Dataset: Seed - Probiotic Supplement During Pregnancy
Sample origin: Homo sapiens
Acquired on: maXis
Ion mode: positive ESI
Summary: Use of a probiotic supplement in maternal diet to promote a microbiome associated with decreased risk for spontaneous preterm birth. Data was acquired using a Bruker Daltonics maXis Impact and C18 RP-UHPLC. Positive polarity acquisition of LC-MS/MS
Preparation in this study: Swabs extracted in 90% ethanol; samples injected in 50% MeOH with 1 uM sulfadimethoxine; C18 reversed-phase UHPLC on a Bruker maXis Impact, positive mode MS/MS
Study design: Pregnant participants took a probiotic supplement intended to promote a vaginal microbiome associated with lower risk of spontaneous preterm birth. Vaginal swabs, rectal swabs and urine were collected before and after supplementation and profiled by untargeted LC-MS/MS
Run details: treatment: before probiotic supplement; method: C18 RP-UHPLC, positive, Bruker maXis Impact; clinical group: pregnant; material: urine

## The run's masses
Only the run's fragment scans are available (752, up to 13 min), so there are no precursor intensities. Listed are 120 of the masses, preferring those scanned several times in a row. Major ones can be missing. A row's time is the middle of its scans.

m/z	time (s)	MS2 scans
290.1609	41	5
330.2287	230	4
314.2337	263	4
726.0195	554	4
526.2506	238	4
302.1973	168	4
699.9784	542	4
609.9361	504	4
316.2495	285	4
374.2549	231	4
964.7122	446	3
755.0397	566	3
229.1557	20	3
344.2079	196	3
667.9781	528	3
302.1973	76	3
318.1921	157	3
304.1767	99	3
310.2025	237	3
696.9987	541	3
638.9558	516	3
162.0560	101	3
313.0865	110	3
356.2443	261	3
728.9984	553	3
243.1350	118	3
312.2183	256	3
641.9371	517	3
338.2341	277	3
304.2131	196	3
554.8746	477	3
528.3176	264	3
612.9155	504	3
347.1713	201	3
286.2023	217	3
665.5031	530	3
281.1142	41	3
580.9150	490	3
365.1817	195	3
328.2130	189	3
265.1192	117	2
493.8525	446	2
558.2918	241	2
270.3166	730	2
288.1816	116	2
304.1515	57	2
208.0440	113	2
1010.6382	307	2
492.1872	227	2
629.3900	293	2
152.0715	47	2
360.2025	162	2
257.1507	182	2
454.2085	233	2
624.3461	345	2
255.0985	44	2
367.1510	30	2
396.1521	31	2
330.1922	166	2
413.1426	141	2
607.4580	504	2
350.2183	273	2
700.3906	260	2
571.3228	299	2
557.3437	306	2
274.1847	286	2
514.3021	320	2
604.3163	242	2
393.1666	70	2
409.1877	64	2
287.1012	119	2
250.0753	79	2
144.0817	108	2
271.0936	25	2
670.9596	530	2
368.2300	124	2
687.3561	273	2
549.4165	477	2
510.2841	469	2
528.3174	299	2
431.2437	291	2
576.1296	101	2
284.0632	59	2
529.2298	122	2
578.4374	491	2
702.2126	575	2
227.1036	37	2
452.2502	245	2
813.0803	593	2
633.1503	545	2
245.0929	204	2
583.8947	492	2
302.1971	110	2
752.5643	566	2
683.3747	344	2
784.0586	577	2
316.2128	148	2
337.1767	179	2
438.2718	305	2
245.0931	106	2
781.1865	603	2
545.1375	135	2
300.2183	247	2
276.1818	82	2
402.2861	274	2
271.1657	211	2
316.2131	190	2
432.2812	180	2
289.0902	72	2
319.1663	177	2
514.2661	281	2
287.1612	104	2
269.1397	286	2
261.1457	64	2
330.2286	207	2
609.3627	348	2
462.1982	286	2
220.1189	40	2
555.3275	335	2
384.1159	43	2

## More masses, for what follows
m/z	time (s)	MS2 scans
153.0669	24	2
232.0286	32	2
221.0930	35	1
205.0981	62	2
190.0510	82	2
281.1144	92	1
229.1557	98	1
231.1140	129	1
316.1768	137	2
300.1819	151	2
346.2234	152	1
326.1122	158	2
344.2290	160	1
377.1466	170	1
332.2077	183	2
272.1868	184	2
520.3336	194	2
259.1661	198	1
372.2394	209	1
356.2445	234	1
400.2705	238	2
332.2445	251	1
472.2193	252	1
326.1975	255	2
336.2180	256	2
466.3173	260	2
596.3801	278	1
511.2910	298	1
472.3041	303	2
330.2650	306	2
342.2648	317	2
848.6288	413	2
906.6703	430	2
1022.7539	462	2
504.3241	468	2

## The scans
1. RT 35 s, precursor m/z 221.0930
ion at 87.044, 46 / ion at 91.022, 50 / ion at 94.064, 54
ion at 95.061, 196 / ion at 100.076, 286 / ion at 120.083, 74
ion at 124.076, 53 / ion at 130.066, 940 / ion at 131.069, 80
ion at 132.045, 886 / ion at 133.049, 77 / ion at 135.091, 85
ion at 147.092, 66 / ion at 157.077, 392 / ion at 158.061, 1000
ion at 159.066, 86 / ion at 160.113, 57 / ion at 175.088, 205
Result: [M+H]+ of C11H12N2O3; best candidate, uncertain: Oxindolylalanine, NC(CC1C(=O)Nc2ccccc21)C(=O)O.
Assigned peaks: 87.044 C4H7O2+; 95.061 C5H7N2+; 100.076 C5H10NO+; 124.076 C7H10NO+ (C4H3NO2 lost); 130.066 C9H8N+ (C2H5NO3 lost); 132.045 C8H6NO+ (C3H7NO2 lost); 147.092 C9H11N2+ (C2H2O3 lost); 157.077 C10H9N2+ (CH2O2 + H2O lost); 158.061 C10H8NO+ (CH5NO2 lost); 175.088 C10H11N2O+ (CH2O2 lost)
Possible structures for C11H12N2O3 [M+H]+ (probability): 54% Oxindolylalanine, NC(CC1C(=O)Nc2ccccc21)C(=O)O; 3% 2-amino-3-(3-hydroxyindol-3-yl)propanoic acid, NC(CC1(O)C=Nc2ccccc21)C(=O)O; 3% NC1CC2(O)C(O)c3ccccc3N2C1=O (in silico); 40% not listed

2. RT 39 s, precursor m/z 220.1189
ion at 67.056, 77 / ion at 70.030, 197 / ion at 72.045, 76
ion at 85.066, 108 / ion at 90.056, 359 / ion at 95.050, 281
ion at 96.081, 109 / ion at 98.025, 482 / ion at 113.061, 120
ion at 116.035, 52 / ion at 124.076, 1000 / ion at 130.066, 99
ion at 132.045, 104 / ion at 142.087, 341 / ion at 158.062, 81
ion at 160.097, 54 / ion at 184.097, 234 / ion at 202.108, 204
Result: [M+H]+ of C9H17NO5. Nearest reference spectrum pantothenic acid, CC(C)(CO)C(O)C(=O)NCCC(=O)O; the fit is partial, so an isomer is as likely. (Organic oxygen compounds / Organooxygen compounds).
Assigned peaks: 67.056 C5H7+; 70.030 C3H4NO+; 72.045 C3H6NO+; 85.066 C5H9O+; 90.056 C3H8NO2+; 95.050 C6H7O+; 96.081 C6H10N+; 98.025 C4H4NO2+; 113.061 C6H9O2+; 116.035 C4H6NO3+; 124.076 C7H10NO+; 142.087 C7H12NO2+ (C2H6O3 lost); 160.097 C7H14NO3+ (C2H4O2 lost); 184.097 C9H14NO3+ (2 H2O lost); 202.108 C9H16NO4+ (H2O lost)

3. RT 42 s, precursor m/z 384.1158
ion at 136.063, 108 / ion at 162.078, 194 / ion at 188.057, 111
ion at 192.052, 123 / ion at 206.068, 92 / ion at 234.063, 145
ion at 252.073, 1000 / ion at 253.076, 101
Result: Putatively S-N6-succinyladenosine (C14H17N5O8, [M+H]+): O=C(O)CC(Nc1ncnc2c1ncn2C1OC(CO)C(O)C1O)C(=O)O. Compound class: Nucleosides, nucleotides, and analogues > Purine nucleosides.
Assigned peaks: 136.063 C5H6N5+ protonated adenine; 162.078 C7H8N5+

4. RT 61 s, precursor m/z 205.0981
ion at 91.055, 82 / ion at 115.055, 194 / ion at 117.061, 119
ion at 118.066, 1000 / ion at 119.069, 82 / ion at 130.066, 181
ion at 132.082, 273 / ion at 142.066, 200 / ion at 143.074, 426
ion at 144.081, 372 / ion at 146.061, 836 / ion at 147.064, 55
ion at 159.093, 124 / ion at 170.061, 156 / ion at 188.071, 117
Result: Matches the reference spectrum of Tryptophan. Formula C11H12N2O2, ion [M+H]+, structure NC(Cc1c[nH]c2ccccc12)C(=O)O. (Organoheterocyclic compounds / Indoles and derivatives).
Assigned peaks: 91.055 C7H7+; 115.055 C9H7+ (C2H6N2O2 lost); 118.066 C8H8N+ (piece *c1c[nH]c2ccccc12); 130.066 C9H8N+ indolylmethyl (quinolinium); 132.082 C9H10N+ (piece *Cc1c[nH]c2ccccc12); 142.066 C10H8N+ (CH5NO2 lost); 143.074 C10H9N+•; 144.081 C10H10N+ (CH3NO2 lost); 146.061 C9H8NO+ (C2H5NO lost); 159.093 C10H11N2+ tryptophan immonium; 170.061 C11H8NO+ (H2O + NH3 lost); 188.071 C11H10NO2+ (NH3 lost)

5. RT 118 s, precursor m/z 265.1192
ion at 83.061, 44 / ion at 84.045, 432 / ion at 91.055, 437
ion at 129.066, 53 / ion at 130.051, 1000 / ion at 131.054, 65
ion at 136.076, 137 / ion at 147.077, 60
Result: C13H16N2O4, seen as [M+H]+. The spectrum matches Phenylacetylglutamine, NC(=O)CCC(NC(=O)Cc1ccccc1)C(=O)O (MSI level 2).
Assigned peaks: 83.061 C4H7N2+; 84.045 C4H6NO+; 91.055 C7H7+ benzyl/tropylium; 129.066 C5H9N2O2+; 130.051 C5H8NO3+ (piece *C(CCC(N)=O)C(=O)O); 136.076 C8H10NO+ (piece *NC(=O)Cc1ccccc1); 147.077 C5H11N2O3+ (piece *NC(CCC(N)=O)C(=O)O)

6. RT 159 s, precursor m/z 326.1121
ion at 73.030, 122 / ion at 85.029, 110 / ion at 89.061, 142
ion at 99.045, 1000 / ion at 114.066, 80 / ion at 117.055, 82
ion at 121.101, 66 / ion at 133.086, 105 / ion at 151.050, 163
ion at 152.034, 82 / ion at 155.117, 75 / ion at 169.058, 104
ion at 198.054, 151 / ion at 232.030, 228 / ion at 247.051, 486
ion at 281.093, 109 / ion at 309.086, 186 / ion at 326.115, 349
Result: Likely indol-3-ylacetylglutamine, NC(=O)CCC(NC(=O)Cc1c[nH]c2ccccc12)C(=O)O (C15H17N3O4, [M+Na]+). A better scan would help confirm this.
Assigned peaks: 85.029 C4H5O2+; 99.045 C5H7O2+; 114.066 C4H8N3O+; 117.055 C5H9O3+; 151.050 C5H8N2NaO2+; 152.034 C5H7NNaO3+; 198.054 C10H9NNaO2+; 281.093 C14H14N2NaO3+ (CH3NO lost); 309.086 C15H14N2NaO4+ (NH3 lost); 326.115 C15H17N3NaO4+ precursor
Possible structures for C15H17N3O4 [M+Na]+ (probability): 70% indol-3-ylacetylglutamine, NC(=O)CCC(NC(=O)Cc1c[nH]c2ccccc12)C(=O)O; 3% NC(=O)CCC(NC(=O)Cc1cc2ccccc2[nH]1)C(=O)O; 27% not listed

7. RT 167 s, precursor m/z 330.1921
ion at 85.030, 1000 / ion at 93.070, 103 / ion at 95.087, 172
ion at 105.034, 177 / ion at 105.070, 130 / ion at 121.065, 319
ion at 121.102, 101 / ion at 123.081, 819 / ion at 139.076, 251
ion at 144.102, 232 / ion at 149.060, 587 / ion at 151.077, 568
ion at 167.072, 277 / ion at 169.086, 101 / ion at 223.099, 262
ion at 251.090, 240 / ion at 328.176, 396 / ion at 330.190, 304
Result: Lipid: CAR 9:2;O2 (C16H27NO6, [M+H]+).
Assigned peaks: 85.030 C4H5O2+; 93.070 C7H9+; 95.087 C7H11+; 105.034 C7H5O+; 105.070 C8H9+; 121.065 C8H9O+; 121.102 C9H13+; 123.081 C8H11O+; 139.076 C8H11O2+; 144.102 C7H14NO2+; 149.060 C9H9O2+; 151.077 C9H11O2+; 167.072 C9H11O3+; 169.086 C9H13O3+; 330.190 C16H28NO6+ precursor

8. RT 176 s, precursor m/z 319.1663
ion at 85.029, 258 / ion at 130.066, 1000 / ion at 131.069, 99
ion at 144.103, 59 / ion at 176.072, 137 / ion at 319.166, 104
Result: [M+H]+ of C17H22N2O4; best candidate, uncertain: C[N+](C)(C)CC(CC(=O)[O-])OC(=O)Cc1c[nH]c2ccccc12. Likely class: Indoles and derivatives.
Assigned peaks: 85.029 C4H5O2+; 130.066 C9H8N+; 144.103 C7H14NO2+; 176.072 C10H10NO2+; 319.166 C17H23N2O4+ precursor
Possible structures for C17H22N2O4 [M+H]+ (probability): 64% C[N+](C)(C)CC(CC(=O)[O-])OC(=O)Cc1c[nH]c2ccccc12; 36% not listed

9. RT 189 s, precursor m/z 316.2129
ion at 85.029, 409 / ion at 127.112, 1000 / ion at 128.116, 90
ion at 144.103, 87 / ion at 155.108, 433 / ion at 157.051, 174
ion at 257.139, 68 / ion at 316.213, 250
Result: [M+H]+ of CAR 9:1;O, C16H29NO5 (rule-based lipid annotation).
Assigned peaks: 85.029 C4H5O2+; 127.112 C8H15O+; 144.103 C7H14NO2+; 155.108 C9H15O2+; 157.051 C7H9O4+; 257.139 C13H21O5+ (C3H9N lost); 316.213 C16H30NO5+ precursor

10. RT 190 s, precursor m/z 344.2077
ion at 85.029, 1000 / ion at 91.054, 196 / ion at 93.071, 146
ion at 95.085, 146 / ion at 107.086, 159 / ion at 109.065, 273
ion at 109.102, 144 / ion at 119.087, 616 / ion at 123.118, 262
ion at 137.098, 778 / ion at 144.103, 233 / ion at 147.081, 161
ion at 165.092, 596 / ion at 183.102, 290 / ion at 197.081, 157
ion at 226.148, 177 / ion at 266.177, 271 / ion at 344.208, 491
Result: Lipid: CAR 10:2;O2 (C17H29NO6, [M+H]+).
Assigned peaks: 85.029 C4H5O2+; 91.054 C7H7+; 93.071 C7H9+; 95.085 C7H11+; 107.086 C8H11+; 109.065 C7H9O+; 109.102 C8H13+; 119.087 C9H11+; 123.118 C9H15+; 137.098 C9H13O+; 144.103 C7H14NO2+; 147.081 C10H11O+; 165.092 C10H13O2+; 197.081 C10H13O4+; 266.177 C15H24NO3+ (C2H6O3 lost); 344.208 C17H30NO6+ precursor

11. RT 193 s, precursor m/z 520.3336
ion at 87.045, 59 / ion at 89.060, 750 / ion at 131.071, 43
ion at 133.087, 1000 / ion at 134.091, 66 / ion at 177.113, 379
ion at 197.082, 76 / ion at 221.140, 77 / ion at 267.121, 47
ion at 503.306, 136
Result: Level 3: C22H46O12 | [M+NH4]+ | undecaethylene glycol or isomer | OCCOCCOCCOCCOCCOCCOCCOCCOCCOCCOCCO.
Assigned peaks: 87.045 C4H7O2+; 89.060 C4H9O2+; 131.071 C6H11O3+; 133.087 C6H13O3+; 177.113 C8H17O4+; 221.140 C10H21O5+

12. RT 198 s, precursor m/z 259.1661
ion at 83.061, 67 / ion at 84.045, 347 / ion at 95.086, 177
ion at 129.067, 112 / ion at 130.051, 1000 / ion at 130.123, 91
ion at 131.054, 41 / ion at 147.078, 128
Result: Tentatively 4-methylhexanoylglutamine, CCC(C)CCC(=O)NC(CCC(N)=O)C(=O)O or a related isomer (C12H22N2O4, [M+H]+). Likely class: Carboxylic acids and derivatives.
Assigned peaks: 83.061 C4H7N2+; 84.045 C4H6NO+; 95.086 C7H11+; 129.067 C5H9N2O2+; 130.051 C5H8NO3+; 130.123 C7H16NO+; 147.078 C5H11N2O3+

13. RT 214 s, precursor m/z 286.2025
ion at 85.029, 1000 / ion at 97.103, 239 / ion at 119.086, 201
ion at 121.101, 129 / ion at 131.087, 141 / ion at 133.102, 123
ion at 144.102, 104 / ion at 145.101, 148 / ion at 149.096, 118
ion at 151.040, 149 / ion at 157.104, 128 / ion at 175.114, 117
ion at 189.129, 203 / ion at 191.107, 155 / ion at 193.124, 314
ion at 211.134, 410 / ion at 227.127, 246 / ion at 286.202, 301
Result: Level 3: CAR 8:1 | C15H27NO4 | [M+H]+.
Assigned peaks: 85.029 C4H5O2+; 119.086 C9H11+; 121.101 C9H13+; 131.087 C10H11+; 133.102 C10H13+; 144.102 C7H14NO2+; 145.101 C11H13+; 149.096 C10H13O+; 151.040 C8H7O3+; 175.114 C12H15O+; 189.129 C13H17O+; 191.107 C12H15O2+; 193.124 C12H17O2+; 211.134 C12H19O3+ (C3H9NO lost); 286.202 C15H28NO4+ precursor

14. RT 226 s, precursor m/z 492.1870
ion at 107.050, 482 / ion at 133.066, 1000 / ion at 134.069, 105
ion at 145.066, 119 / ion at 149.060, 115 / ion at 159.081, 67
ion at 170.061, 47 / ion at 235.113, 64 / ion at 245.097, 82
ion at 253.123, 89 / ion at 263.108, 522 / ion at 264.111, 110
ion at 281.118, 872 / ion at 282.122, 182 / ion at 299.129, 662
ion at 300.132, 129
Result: Tentatively Enterolactone 3''-glucuronide, O=C1OCC(Cc2cccc(OC3OC(C(=O)O)C(O)C(O)C3O)c2)C1Cc1cccc(O)c1 or a related isomer (C24H26O10, [M+NH4]+). Likely class: Lignan glycosides.
Assigned peaks: 107.050 C7H7O+; 133.066 C9H9O+; 145.066 C10H9O+; 149.060 C9H9O2+; 159.081 C11H11O+; 170.061 C11H8NO+; 235.113 C17H15O+; 245.097 C18H13O+; 253.123 C17H17O2+; 263.108 C18H15O2+; 281.118 C18H17O3+; 299.129 C18H19O4+
Possible structures for C24H26O10 [M+NH4]+ (probability): 26% Enterolactone 3''-glucuronide, O=C1OCC(Cc2cccc(OC3OC(C(=O)O)C(O)C(O)C3O)c2)C1Cc1cccc(O)c1; 24% Enterolactone 3'-glucuronide, O=C1OCC(Cc2cccc(O)c2)C1Cc1cccc(OC2OC(C(=O)O)C(O)C(O)C2O)c1; 50% not listed

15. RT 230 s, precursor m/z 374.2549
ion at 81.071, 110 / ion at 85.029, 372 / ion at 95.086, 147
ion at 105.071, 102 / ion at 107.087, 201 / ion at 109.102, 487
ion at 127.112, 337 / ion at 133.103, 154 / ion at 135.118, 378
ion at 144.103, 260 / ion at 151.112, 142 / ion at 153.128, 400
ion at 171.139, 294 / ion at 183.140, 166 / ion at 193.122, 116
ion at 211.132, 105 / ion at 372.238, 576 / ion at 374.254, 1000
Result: acylcarnitine; CAR 12:1;O2; C19H35NO6; [M+H]+.
Assigned peaks: 81.071 C6H9+; 85.029 C4H5O2+; 95.086 C7H11+; 105.071 C8H9+; 107.087 C8H11+; 109.102 C8H13+; 127.112 C8H15O+; 135.118 C10H15+; 144.103 C7H14NO2+; 151.112 C10H15O+; 153.128 C10H17O+; 171.139 C10H19O2+; 374.254 C19H36NO6+ precursor

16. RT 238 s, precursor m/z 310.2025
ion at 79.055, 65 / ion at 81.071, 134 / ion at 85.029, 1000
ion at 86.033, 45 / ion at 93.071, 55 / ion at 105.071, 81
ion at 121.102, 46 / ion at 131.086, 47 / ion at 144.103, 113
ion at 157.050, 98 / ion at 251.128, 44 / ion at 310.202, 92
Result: Fragments are those of a acylcarnitine. Mass fits CAR 10:3, C17H27NO4, as [M+H]+.
Assigned peaks: 79.055 C6H7+; 81.071 C6H9+; 85.029 C4H5O2+; 93.071 C7H9+; 105.071 C8H9+; 121.102 C9H13+; 131.086 C10H11+; 144.103 C7H14NO2+; 157.050 C7H9O4+; 251.128 C14H19O4+ (C3H9N lost); 310.202 C17H28NO4+ precursor

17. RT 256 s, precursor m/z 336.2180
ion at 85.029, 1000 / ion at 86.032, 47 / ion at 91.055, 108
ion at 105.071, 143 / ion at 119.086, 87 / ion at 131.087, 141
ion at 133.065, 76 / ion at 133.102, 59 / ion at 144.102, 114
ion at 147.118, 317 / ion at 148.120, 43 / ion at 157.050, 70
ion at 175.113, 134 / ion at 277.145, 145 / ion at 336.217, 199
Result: A weak lead: CAR 12:4, C19H29NO4, [M+H]+.
Assigned peaks: 85.029 C4H5O2+; 91.055 C7H7+; 105.071 C8H9+; 119.086 C9H11+; 131.087 C10H11+; 133.065 C9H9O+; 133.102 C10H13+; 144.102 C7H14NO2+; 147.118 C11H15+; 157.050 C7H9O4+; 175.113 C12H15O+; 277.145 C16H21O4+ (C3H9N lost); 336.217 C19H30NO4+ precursor

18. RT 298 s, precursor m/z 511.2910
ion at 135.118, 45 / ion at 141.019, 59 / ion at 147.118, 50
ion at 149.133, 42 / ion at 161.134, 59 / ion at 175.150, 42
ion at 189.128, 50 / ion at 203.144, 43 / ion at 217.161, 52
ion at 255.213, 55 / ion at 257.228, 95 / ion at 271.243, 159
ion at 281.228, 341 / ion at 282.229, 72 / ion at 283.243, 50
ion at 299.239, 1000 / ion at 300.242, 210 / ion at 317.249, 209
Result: Tentatively 17alpha-hydroxypregnanolone glucuronide, CC(=O)C1(O)CCC2C3CCC4CC(OC5OC(C(=O)O)C(O)C(O)C5O)CCC4(C)C3CCC21C or a related isomer (C27H42O9, [M+H]+).
Assigned peaks: 135.118 C10H15+; 141.019 C6H5O4+; 147.118 C11H15+; 149.133 C11H17+; 161.134 C12H17+; 175.150 C13H19+; 189.128 C13H17O+; 203.144 C14H19O+; 217.161 C15H21O+; 255.213 C19H27+; 257.228 C19H29+; 271.243 C20H31+; 281.228 C21H29+; 283.243 C21H31+; 299.239 C21H31O+; 317.249 C21H33O2+
Possible structures for C27H42O9 [M+H]+ (probability): 41% 17alpha-hydroxypregnanolone glucuronide, CC(=O)C1(O)CCC2C3CCC4CC(OC5OC(C(=O)O)C(O)C(O)C5O)CCC4(C)C3CCC21C; 6% CC12CCC(O)CC1CCC1C2CCC2(C)C(C(=O)COC3OC(C(=O)O)C(O)C(O)C3O)CCC12; 53% not listed

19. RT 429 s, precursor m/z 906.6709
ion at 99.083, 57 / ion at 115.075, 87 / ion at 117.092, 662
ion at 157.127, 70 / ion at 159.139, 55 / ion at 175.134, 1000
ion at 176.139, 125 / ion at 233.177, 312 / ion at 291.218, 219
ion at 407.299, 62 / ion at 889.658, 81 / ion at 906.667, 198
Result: Likely CC(O)COC(C)COC(C)COC(C)COC(C)COC(C)COC(C)COC(C)COC(C)COC(C)COC(C)COC(C)COC(C)COC(C)COC(C)CO (C45H92O16, [M+NH4]+).
Assigned peaks: 117.092 C6H13O2+; 159.139 C9H19O2+; 175.134 C9H19O3+; 233.177 C12H25O4+; 291.218 C15H31O5+; 407.299 C28H39O2+
Possible structures for C45H92O16 [M+NH4]+ (probability): 74% CC(O)COC(C)COC(C)COC(C)COC(C)COC(C)COC(C)COC(C)COC(C)COC(C)COC(C)COC(C)COC(C)COC(C)COC(C)CO; 26% not listed

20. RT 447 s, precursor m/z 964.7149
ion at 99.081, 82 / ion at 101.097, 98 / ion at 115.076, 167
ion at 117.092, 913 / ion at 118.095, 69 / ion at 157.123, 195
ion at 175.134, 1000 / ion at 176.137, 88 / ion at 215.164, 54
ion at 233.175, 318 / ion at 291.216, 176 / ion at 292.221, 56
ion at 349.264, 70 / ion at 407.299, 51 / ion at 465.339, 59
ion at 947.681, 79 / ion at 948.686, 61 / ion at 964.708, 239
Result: Likely CC(O)COC(C)COC(C)COC(C)COC(C)COC(C)COC(C)COC(C)COC(C)COC(C)COC(C)COC(C)COC(C)COC(C)COC(C)COC(C)CO (C48H98O17, [M+NH4]+). Likely class: Organooxygen compounds.
Assigned peaks: 99.081 C6H11O+; 101.097 C6H13O+; 115.076 C6H11O2+; 117.092 C6H13O2+; 157.123 C9H17O2+; 175.134 C9H19O3+; 233.175 C12H25O4+; 407.299 C28H39O2+; 465.339 C31H45O3+; 948.686 C47H98NO17+ (CH4 lost)
Possible structures for C48H98O17 [M+NH4]+ (probability): 72% CC(O)COC(C)COC(C)COC(C)COC(C)COC(C)COC(C)COC(C)COC(C)COC(C)COC(C)COC(C)COC(C)COC(C)COC(C)COC(C)CO; 28% not listed

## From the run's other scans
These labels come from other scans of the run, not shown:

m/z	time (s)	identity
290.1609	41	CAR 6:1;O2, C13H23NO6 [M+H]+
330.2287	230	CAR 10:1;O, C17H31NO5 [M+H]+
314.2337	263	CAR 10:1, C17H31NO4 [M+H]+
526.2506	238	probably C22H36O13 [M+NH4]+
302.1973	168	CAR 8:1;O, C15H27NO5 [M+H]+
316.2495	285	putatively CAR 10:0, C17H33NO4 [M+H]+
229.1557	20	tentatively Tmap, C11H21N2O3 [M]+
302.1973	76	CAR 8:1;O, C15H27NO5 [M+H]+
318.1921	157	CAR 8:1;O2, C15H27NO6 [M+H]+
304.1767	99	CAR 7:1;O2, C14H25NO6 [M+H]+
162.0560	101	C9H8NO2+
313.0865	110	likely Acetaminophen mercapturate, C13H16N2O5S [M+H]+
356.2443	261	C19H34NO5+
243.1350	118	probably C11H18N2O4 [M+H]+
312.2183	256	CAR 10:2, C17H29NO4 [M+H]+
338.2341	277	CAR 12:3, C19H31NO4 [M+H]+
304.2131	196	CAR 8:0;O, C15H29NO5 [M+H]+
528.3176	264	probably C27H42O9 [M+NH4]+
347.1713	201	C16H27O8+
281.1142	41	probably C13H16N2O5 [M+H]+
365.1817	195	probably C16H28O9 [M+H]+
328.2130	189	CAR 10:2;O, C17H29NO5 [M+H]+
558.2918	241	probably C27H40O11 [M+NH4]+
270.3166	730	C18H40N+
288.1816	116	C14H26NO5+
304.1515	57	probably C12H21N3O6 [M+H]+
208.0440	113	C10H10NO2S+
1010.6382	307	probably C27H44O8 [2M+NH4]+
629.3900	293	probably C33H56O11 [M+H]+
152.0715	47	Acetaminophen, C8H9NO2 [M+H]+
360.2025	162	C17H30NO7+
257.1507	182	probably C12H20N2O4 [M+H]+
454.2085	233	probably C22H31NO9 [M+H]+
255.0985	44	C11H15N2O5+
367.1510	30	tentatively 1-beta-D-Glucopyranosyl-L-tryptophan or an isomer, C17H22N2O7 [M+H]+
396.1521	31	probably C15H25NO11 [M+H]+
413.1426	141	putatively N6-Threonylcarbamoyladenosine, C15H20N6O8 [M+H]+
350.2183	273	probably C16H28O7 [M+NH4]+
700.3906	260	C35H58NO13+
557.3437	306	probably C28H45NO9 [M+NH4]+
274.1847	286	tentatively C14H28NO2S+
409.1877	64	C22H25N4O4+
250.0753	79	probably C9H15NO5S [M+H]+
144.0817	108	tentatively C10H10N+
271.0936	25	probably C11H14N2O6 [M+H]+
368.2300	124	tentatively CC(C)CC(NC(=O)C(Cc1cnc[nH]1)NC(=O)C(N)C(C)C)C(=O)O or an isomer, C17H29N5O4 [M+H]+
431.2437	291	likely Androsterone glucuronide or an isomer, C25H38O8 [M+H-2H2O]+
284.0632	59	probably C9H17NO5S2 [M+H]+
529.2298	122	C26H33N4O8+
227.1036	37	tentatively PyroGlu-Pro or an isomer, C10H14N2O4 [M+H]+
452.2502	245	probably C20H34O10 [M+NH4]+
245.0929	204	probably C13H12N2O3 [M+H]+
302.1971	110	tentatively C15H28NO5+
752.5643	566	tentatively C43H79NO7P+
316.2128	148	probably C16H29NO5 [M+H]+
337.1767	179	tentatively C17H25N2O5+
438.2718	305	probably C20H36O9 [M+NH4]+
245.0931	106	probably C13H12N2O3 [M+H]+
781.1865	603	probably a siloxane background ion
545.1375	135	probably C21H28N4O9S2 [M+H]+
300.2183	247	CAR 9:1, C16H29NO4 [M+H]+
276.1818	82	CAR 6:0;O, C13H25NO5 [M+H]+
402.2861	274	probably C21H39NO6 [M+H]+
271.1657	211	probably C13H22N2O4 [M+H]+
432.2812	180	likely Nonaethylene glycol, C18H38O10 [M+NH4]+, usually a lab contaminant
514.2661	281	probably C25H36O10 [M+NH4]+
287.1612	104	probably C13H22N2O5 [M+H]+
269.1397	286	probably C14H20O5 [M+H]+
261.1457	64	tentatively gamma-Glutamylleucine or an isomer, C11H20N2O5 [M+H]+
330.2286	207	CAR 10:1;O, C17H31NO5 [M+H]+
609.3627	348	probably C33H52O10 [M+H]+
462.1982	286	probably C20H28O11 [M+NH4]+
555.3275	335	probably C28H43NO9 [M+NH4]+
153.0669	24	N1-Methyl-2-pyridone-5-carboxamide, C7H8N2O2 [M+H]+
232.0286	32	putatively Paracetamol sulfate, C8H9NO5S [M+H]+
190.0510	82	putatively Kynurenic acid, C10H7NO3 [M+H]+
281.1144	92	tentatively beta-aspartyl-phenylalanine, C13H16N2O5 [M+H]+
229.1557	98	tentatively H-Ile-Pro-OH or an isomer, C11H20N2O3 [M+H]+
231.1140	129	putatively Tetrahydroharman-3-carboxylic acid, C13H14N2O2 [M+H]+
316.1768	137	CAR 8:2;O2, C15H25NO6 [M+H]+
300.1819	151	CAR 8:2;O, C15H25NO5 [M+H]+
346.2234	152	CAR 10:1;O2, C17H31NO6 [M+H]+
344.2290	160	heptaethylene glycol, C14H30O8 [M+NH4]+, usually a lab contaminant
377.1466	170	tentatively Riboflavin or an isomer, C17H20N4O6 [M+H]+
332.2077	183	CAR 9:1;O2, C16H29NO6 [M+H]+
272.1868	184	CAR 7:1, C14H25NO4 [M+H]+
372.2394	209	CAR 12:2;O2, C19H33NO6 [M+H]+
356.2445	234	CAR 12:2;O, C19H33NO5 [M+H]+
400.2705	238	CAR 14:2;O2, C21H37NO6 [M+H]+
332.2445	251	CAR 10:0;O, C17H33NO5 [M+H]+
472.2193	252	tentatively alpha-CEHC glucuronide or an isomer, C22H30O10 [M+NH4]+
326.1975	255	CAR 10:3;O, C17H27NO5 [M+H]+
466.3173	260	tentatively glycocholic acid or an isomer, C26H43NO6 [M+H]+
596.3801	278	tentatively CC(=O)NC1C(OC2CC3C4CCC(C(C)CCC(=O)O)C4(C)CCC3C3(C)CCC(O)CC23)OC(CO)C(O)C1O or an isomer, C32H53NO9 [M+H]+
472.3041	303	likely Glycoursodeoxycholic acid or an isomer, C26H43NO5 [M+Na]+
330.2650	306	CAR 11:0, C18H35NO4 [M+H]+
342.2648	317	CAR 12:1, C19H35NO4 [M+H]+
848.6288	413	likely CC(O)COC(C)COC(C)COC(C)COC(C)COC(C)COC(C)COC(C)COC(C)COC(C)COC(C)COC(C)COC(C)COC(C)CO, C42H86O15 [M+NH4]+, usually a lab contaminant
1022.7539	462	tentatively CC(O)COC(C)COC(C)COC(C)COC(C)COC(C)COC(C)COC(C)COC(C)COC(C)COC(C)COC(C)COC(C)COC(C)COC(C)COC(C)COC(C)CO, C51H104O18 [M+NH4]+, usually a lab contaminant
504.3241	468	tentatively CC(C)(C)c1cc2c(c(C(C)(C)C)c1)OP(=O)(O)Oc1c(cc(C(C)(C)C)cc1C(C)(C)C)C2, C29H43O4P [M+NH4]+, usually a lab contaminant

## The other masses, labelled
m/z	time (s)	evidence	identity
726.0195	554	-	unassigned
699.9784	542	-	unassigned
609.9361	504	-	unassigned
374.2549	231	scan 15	CAR 12:1;O2, C19H35NO6 [M+H]+
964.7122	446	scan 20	likely CC(O)COC(C)COC(C)COC(C)COC(C)COC(C)COC(C)COC(C)COC(C)COC(C)COC(C)COC(C)COC(C)COC(C)COC(C)COC(C)CO, C48H98O17 [M+NH4]+, usually a lab contaminant
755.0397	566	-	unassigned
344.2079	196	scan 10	CAR 10:2;O2, C17H29NO6 [M+H]+
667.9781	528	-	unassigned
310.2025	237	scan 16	CAR 10:3, C17H27NO4 [M+H]+
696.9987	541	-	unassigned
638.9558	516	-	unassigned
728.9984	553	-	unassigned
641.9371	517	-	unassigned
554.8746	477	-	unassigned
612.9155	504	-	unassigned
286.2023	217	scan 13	CAR 8:1, C15H27NO4 [M+H]+
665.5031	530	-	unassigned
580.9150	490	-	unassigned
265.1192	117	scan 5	putatively Phenylacetylglutamine, C13H16N2O4 [M+H]+
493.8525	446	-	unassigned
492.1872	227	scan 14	tentatively Enterolactone 3''-glucuronide or an isomer, C24H26O10 [M+NH4]+
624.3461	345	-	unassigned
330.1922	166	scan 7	CAR 9:2;O2, C16H27NO6 [M+H]+
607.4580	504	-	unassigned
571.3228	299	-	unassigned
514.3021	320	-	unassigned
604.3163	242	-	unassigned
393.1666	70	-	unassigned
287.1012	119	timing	probably [M+Na]+ of the molecule that gives 265.1192 (putatively Phenylacetylglutamine)
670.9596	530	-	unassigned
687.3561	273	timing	probably [2M+Na]+ of the molecule that gives 350.2183 (C16H28O7)
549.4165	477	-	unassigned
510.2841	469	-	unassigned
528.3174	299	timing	probably [M+NH4]+ of the molecule that gives 511.2910 (tentatively 17alpha-hydroxypregnanolone glucuronide or an isomer)
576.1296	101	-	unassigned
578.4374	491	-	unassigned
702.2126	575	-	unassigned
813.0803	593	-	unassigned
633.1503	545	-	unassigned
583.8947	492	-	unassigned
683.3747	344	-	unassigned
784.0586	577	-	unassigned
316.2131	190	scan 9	CAR 9:1;O, C16H29NO5 [M+H]+
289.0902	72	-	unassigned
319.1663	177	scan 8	tentatively C[N+](C)(C)CC(CC(=O)[O-])OC(=O)Cc1c[nH]c2ccccc12, C17H22N2O4 [M+H]+
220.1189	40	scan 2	tentatively pantothenic acid or an isomer, C9H17NO5 [M+H]+
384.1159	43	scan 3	putatively S-N6-succinyladenosine, C14H17N5O8 [M+H]+
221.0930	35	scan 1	tentatively Oxindolylalanine, C11H12N2O3 [M+H]+
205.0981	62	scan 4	putatively Tryptophan, C11H12N2O2 [M+H]+
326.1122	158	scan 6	likely indol-3-ylacetylglutamine, C15H17N3O4 [M+Na]+
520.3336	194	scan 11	tentatively undecaethylene glycol or an isomer, C22H46O12 [M+NH4]+, usually a lab contaminant
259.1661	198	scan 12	tentatively 4-methylhexanoylglutamine or an isomer, C12H22N2O4 [M+H]+
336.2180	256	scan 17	tentatively CAR 12:4, C19H29NO4 [M+H]+
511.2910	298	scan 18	tentatively 17alpha-hydroxypregnanolone glucuronide or an isomer, C27H42O9 [M+H]+
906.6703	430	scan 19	likely CC(O)COC(C)COC(C)COC(C)COC(C)COC(C)COC(C)COC(C)COC(C)COC(C)COC(C)COC(C)COC(C)COC(C)COC(C)CO, C45H92O16 [M+NH4]+, usually a lab contaminant

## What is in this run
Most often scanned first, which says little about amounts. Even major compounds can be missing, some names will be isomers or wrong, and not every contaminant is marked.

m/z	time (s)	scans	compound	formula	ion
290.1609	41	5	CAR 6:1;O2	C13H23NO6	[M+H]+
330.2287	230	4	CAR 10:1;O	C17H31NO5	[M+H]+
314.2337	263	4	CAR 10:1	C17H31NO4	[M+H]+
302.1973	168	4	CAR 8:1;O	C15H27NO5	[M+H]+
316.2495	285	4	putatively CAR 10:0	C17H33NO4	[M+H]+
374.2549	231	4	CAR 12:1;O2	C19H35NO6	[M+H]+
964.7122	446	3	likely CC(O)COC(C)COC(C)COC(C)COC(C)COC(C)COC(C)COC(C)COC(C)COC(C)COC(C)COC(C)COC(C)COC(C)COC(C)COC(C)CO, usually a lab contaminant	C48H98O17	[M+NH4]+
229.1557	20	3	tentatively Tmap	C11H21N2O3	[M]+
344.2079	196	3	CAR 10:2;O2	C17H29NO6	[M+H]+
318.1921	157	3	CAR 8:1;O2	C15H27NO6	[M+H]+
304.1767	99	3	CAR 7:1;O2	C14H25NO6	[M+H]+
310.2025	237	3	CAR 10:3	C17H27NO4	[M+H]+
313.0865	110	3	likely Acetaminophen mercapturate	C13H16N2O5S	[M+H]+
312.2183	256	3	CAR 10:2	C17H29NO4	[M+H]+
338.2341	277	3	CAR 12:3	C19H31NO4	[M+H]+
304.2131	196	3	CAR 8:0;O	C15H29NO5	[M+H]+
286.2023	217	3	CAR 8:1	C15H27NO4	[M+H]+
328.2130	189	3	CAR 10:2;O	C17H29NO5	[M+H]+
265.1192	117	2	putatively Phenylacetylglutamine	C13H16N2O4	[M+H]+
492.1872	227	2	tentatively Enterolactone 3''-glucuronide or an isomer	C24H26O10	[M+NH4]+
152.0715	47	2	Acetaminophen	C8H9NO2	[M+H]+
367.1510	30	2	tentatively 1-beta-D-Glucopyranosyl-L-tryptophan or an isomer	C17H22N2O7	[M+H]+
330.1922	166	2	CAR 9:2;O2	C16H27NO6	[M+H]+
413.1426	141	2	putatively N6-Threonylcarbamoyladenosine	C15H20N6O8	[M+H]+
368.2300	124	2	tentatively CC(C)CC(NC(=O)C(Cc1cnc[nH]1)NC(=O)C(N)C(C)C)C(=O)O or an isomer	C17H29N5O4	[M+H]+
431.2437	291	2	likely Androsterone glucuronide or an isomer	C25H38O8	[M+H-2H2O]+
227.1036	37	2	tentatively PyroGlu-Pro or an isomer	C10H14N2O4	[M+H]+
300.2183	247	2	CAR 9:1	C16H29NO4	[M+H]+
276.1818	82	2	CAR 6:0;O	C13H25NO5	[M+H]+
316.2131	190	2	CAR 9:1;O	C16H29NO5	[M+H]+
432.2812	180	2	likely Nonaethylene glycol, usually a lab contaminant	C18H38O10	[M+NH4]+
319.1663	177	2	tentatively C[N+](C)(C)CC(CC(=O)[O-])OC(=O)Cc1c[nH]c2ccccc12	C17H22N2O4	[M+H]+
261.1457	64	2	tentatively gamma-Glutamylleucine or an isomer	C11H20N2O5	[M+H]+
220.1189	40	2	tentatively pantothenic acid or an isomer	C9H17NO5	[M+H]+
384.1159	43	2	putatively S-N6-succinyladenosine	C14H17N5O8	[M+H]+
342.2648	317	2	CAR 12:1	C19H35NO4	[M+H]+
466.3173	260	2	tentatively glycocholic acid or an isomer	C26H43NO6	[M+H]+
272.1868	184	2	CAR 7:1	C14H25NO4	[M+H]+
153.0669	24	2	N1-Methyl-2-pyridone-5-carboxamide	C7H8N2O2	[M+H]+
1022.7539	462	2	tentatively CC(O)COC(C)COC(C)COC(C)COC(C)COC(C)COC(C)COC(C)COC(C)COC(C)COC(C)COC(C)COC(C)COC(C)COC(C)COC(C)COC(C)CO, usually a lab contaminant	C51H104O18	[M+NH4]+
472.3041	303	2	likely Glycoursodeoxycholic acid or an isomer	C26H43NO5	[M+Na]+
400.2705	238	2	CAR 14:2;O2	C21H37NO6	[M+H]+
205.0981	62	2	putatively Tryptophan	C11H12N2O2	[M+H]+
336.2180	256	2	tentatively CAR 12:4	C19H29NO4	[M+H]+
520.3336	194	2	tentatively undecaethylene glycol or an isomer, usually a lab contaminant	C22H46O12	[M+NH4]+
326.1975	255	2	CAR 10:3;O	C17H27NO5	[M+H]+
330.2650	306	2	CAR 11:0	C18H35NO4	[M+H]+
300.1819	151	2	CAR 8:2;O	C15H25NO5	[M+H]+
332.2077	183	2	CAR 9:1;O2	C16H29NO6	[M+H]+
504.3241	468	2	tentatively CC(C)(C)c1cc2c(c(C(C)(C)C)c1)OP(=O)(O)Oc1c(cc(C(C)(C)C)cc1C(C)(C)C)C2, usually a lab contaminant	C29H43O4P	[M+NH4]+
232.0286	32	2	putatively Paracetamol sulfate	C8H9NO5S	[M+H]+
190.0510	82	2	putatively Kynurenic acid	C10H7NO3	[M+H]+
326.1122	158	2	likely indol-3-ylacetylglutamine	C15H17N3O4	[M+Na]+
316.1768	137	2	CAR 8:2;O2	C15H25NO6	[M+H]+
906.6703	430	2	likely CC(O)COC(C)COC(C)COC(C)COC(C)COC(C)COC(C)COC(C)COC(C)COC(C)COC(C)COC(C)COC(C)COC(C)COC(C)CO, usually a lab contaminant	C45H92O16	[M+NH4]+
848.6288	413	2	likely CC(O)COC(C)COC(C)COC(C)COC(C)COC(C)COC(C)COC(C)COC(C)COC(C)COC(C)COC(C)COC(C)COC(C)CO, usually a lab contaminant	C42H86O15	[M+NH4]+
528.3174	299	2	tentatively 17alpha-hydroxypregnanolone glucuronide or an isomer	C27H42O9	probably [M+NH4]+
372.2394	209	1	CAR 12:2;O2	C19H33NO6	[M+H]+
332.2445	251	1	CAR 10:0;O	C17H33NO5	[M+H]+
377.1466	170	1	tentatively Riboflavin or an isomer	C17H20N4O6	[M+H]+
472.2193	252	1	tentatively alpha-CEHC glucuronide or an isomer	C22H30O10	[M+NH4]+
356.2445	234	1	CAR 12:2;O	C19H33NO5	[M+H]+
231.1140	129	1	putatively Tetrahydroharman-3-carboxylic acid	C13H14N2O2	[M+H]+
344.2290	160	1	heptaethylene glycol, usually a lab contaminant	C14H30O8	[M+NH4]+
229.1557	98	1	tentatively H-Ile-Pro-OH or an isomer	C11H20N2O3	[M+H]+
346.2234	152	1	CAR 10:1;O2	C17H31NO6	[M+H]+
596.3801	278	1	tentatively CC(=O)NC1C(OC2CC3C4CCC(C(C)CCC(=O)O)C4(C)CCC3C3(C)CCC(O)CC23)OC(CO)C(O)C1O or an isomer	C32H53NO9	[M+H]+
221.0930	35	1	tentatively Oxindolylalanine	C11H12N2O3	[M+H]+
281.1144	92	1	tentatively beta-aspartyl-phenylalanine	C13H16N2O5	[M+H]+
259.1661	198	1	tentatively 4-methylhexanoylglutamine or an isomer	C12H22N2O4	[M+H]+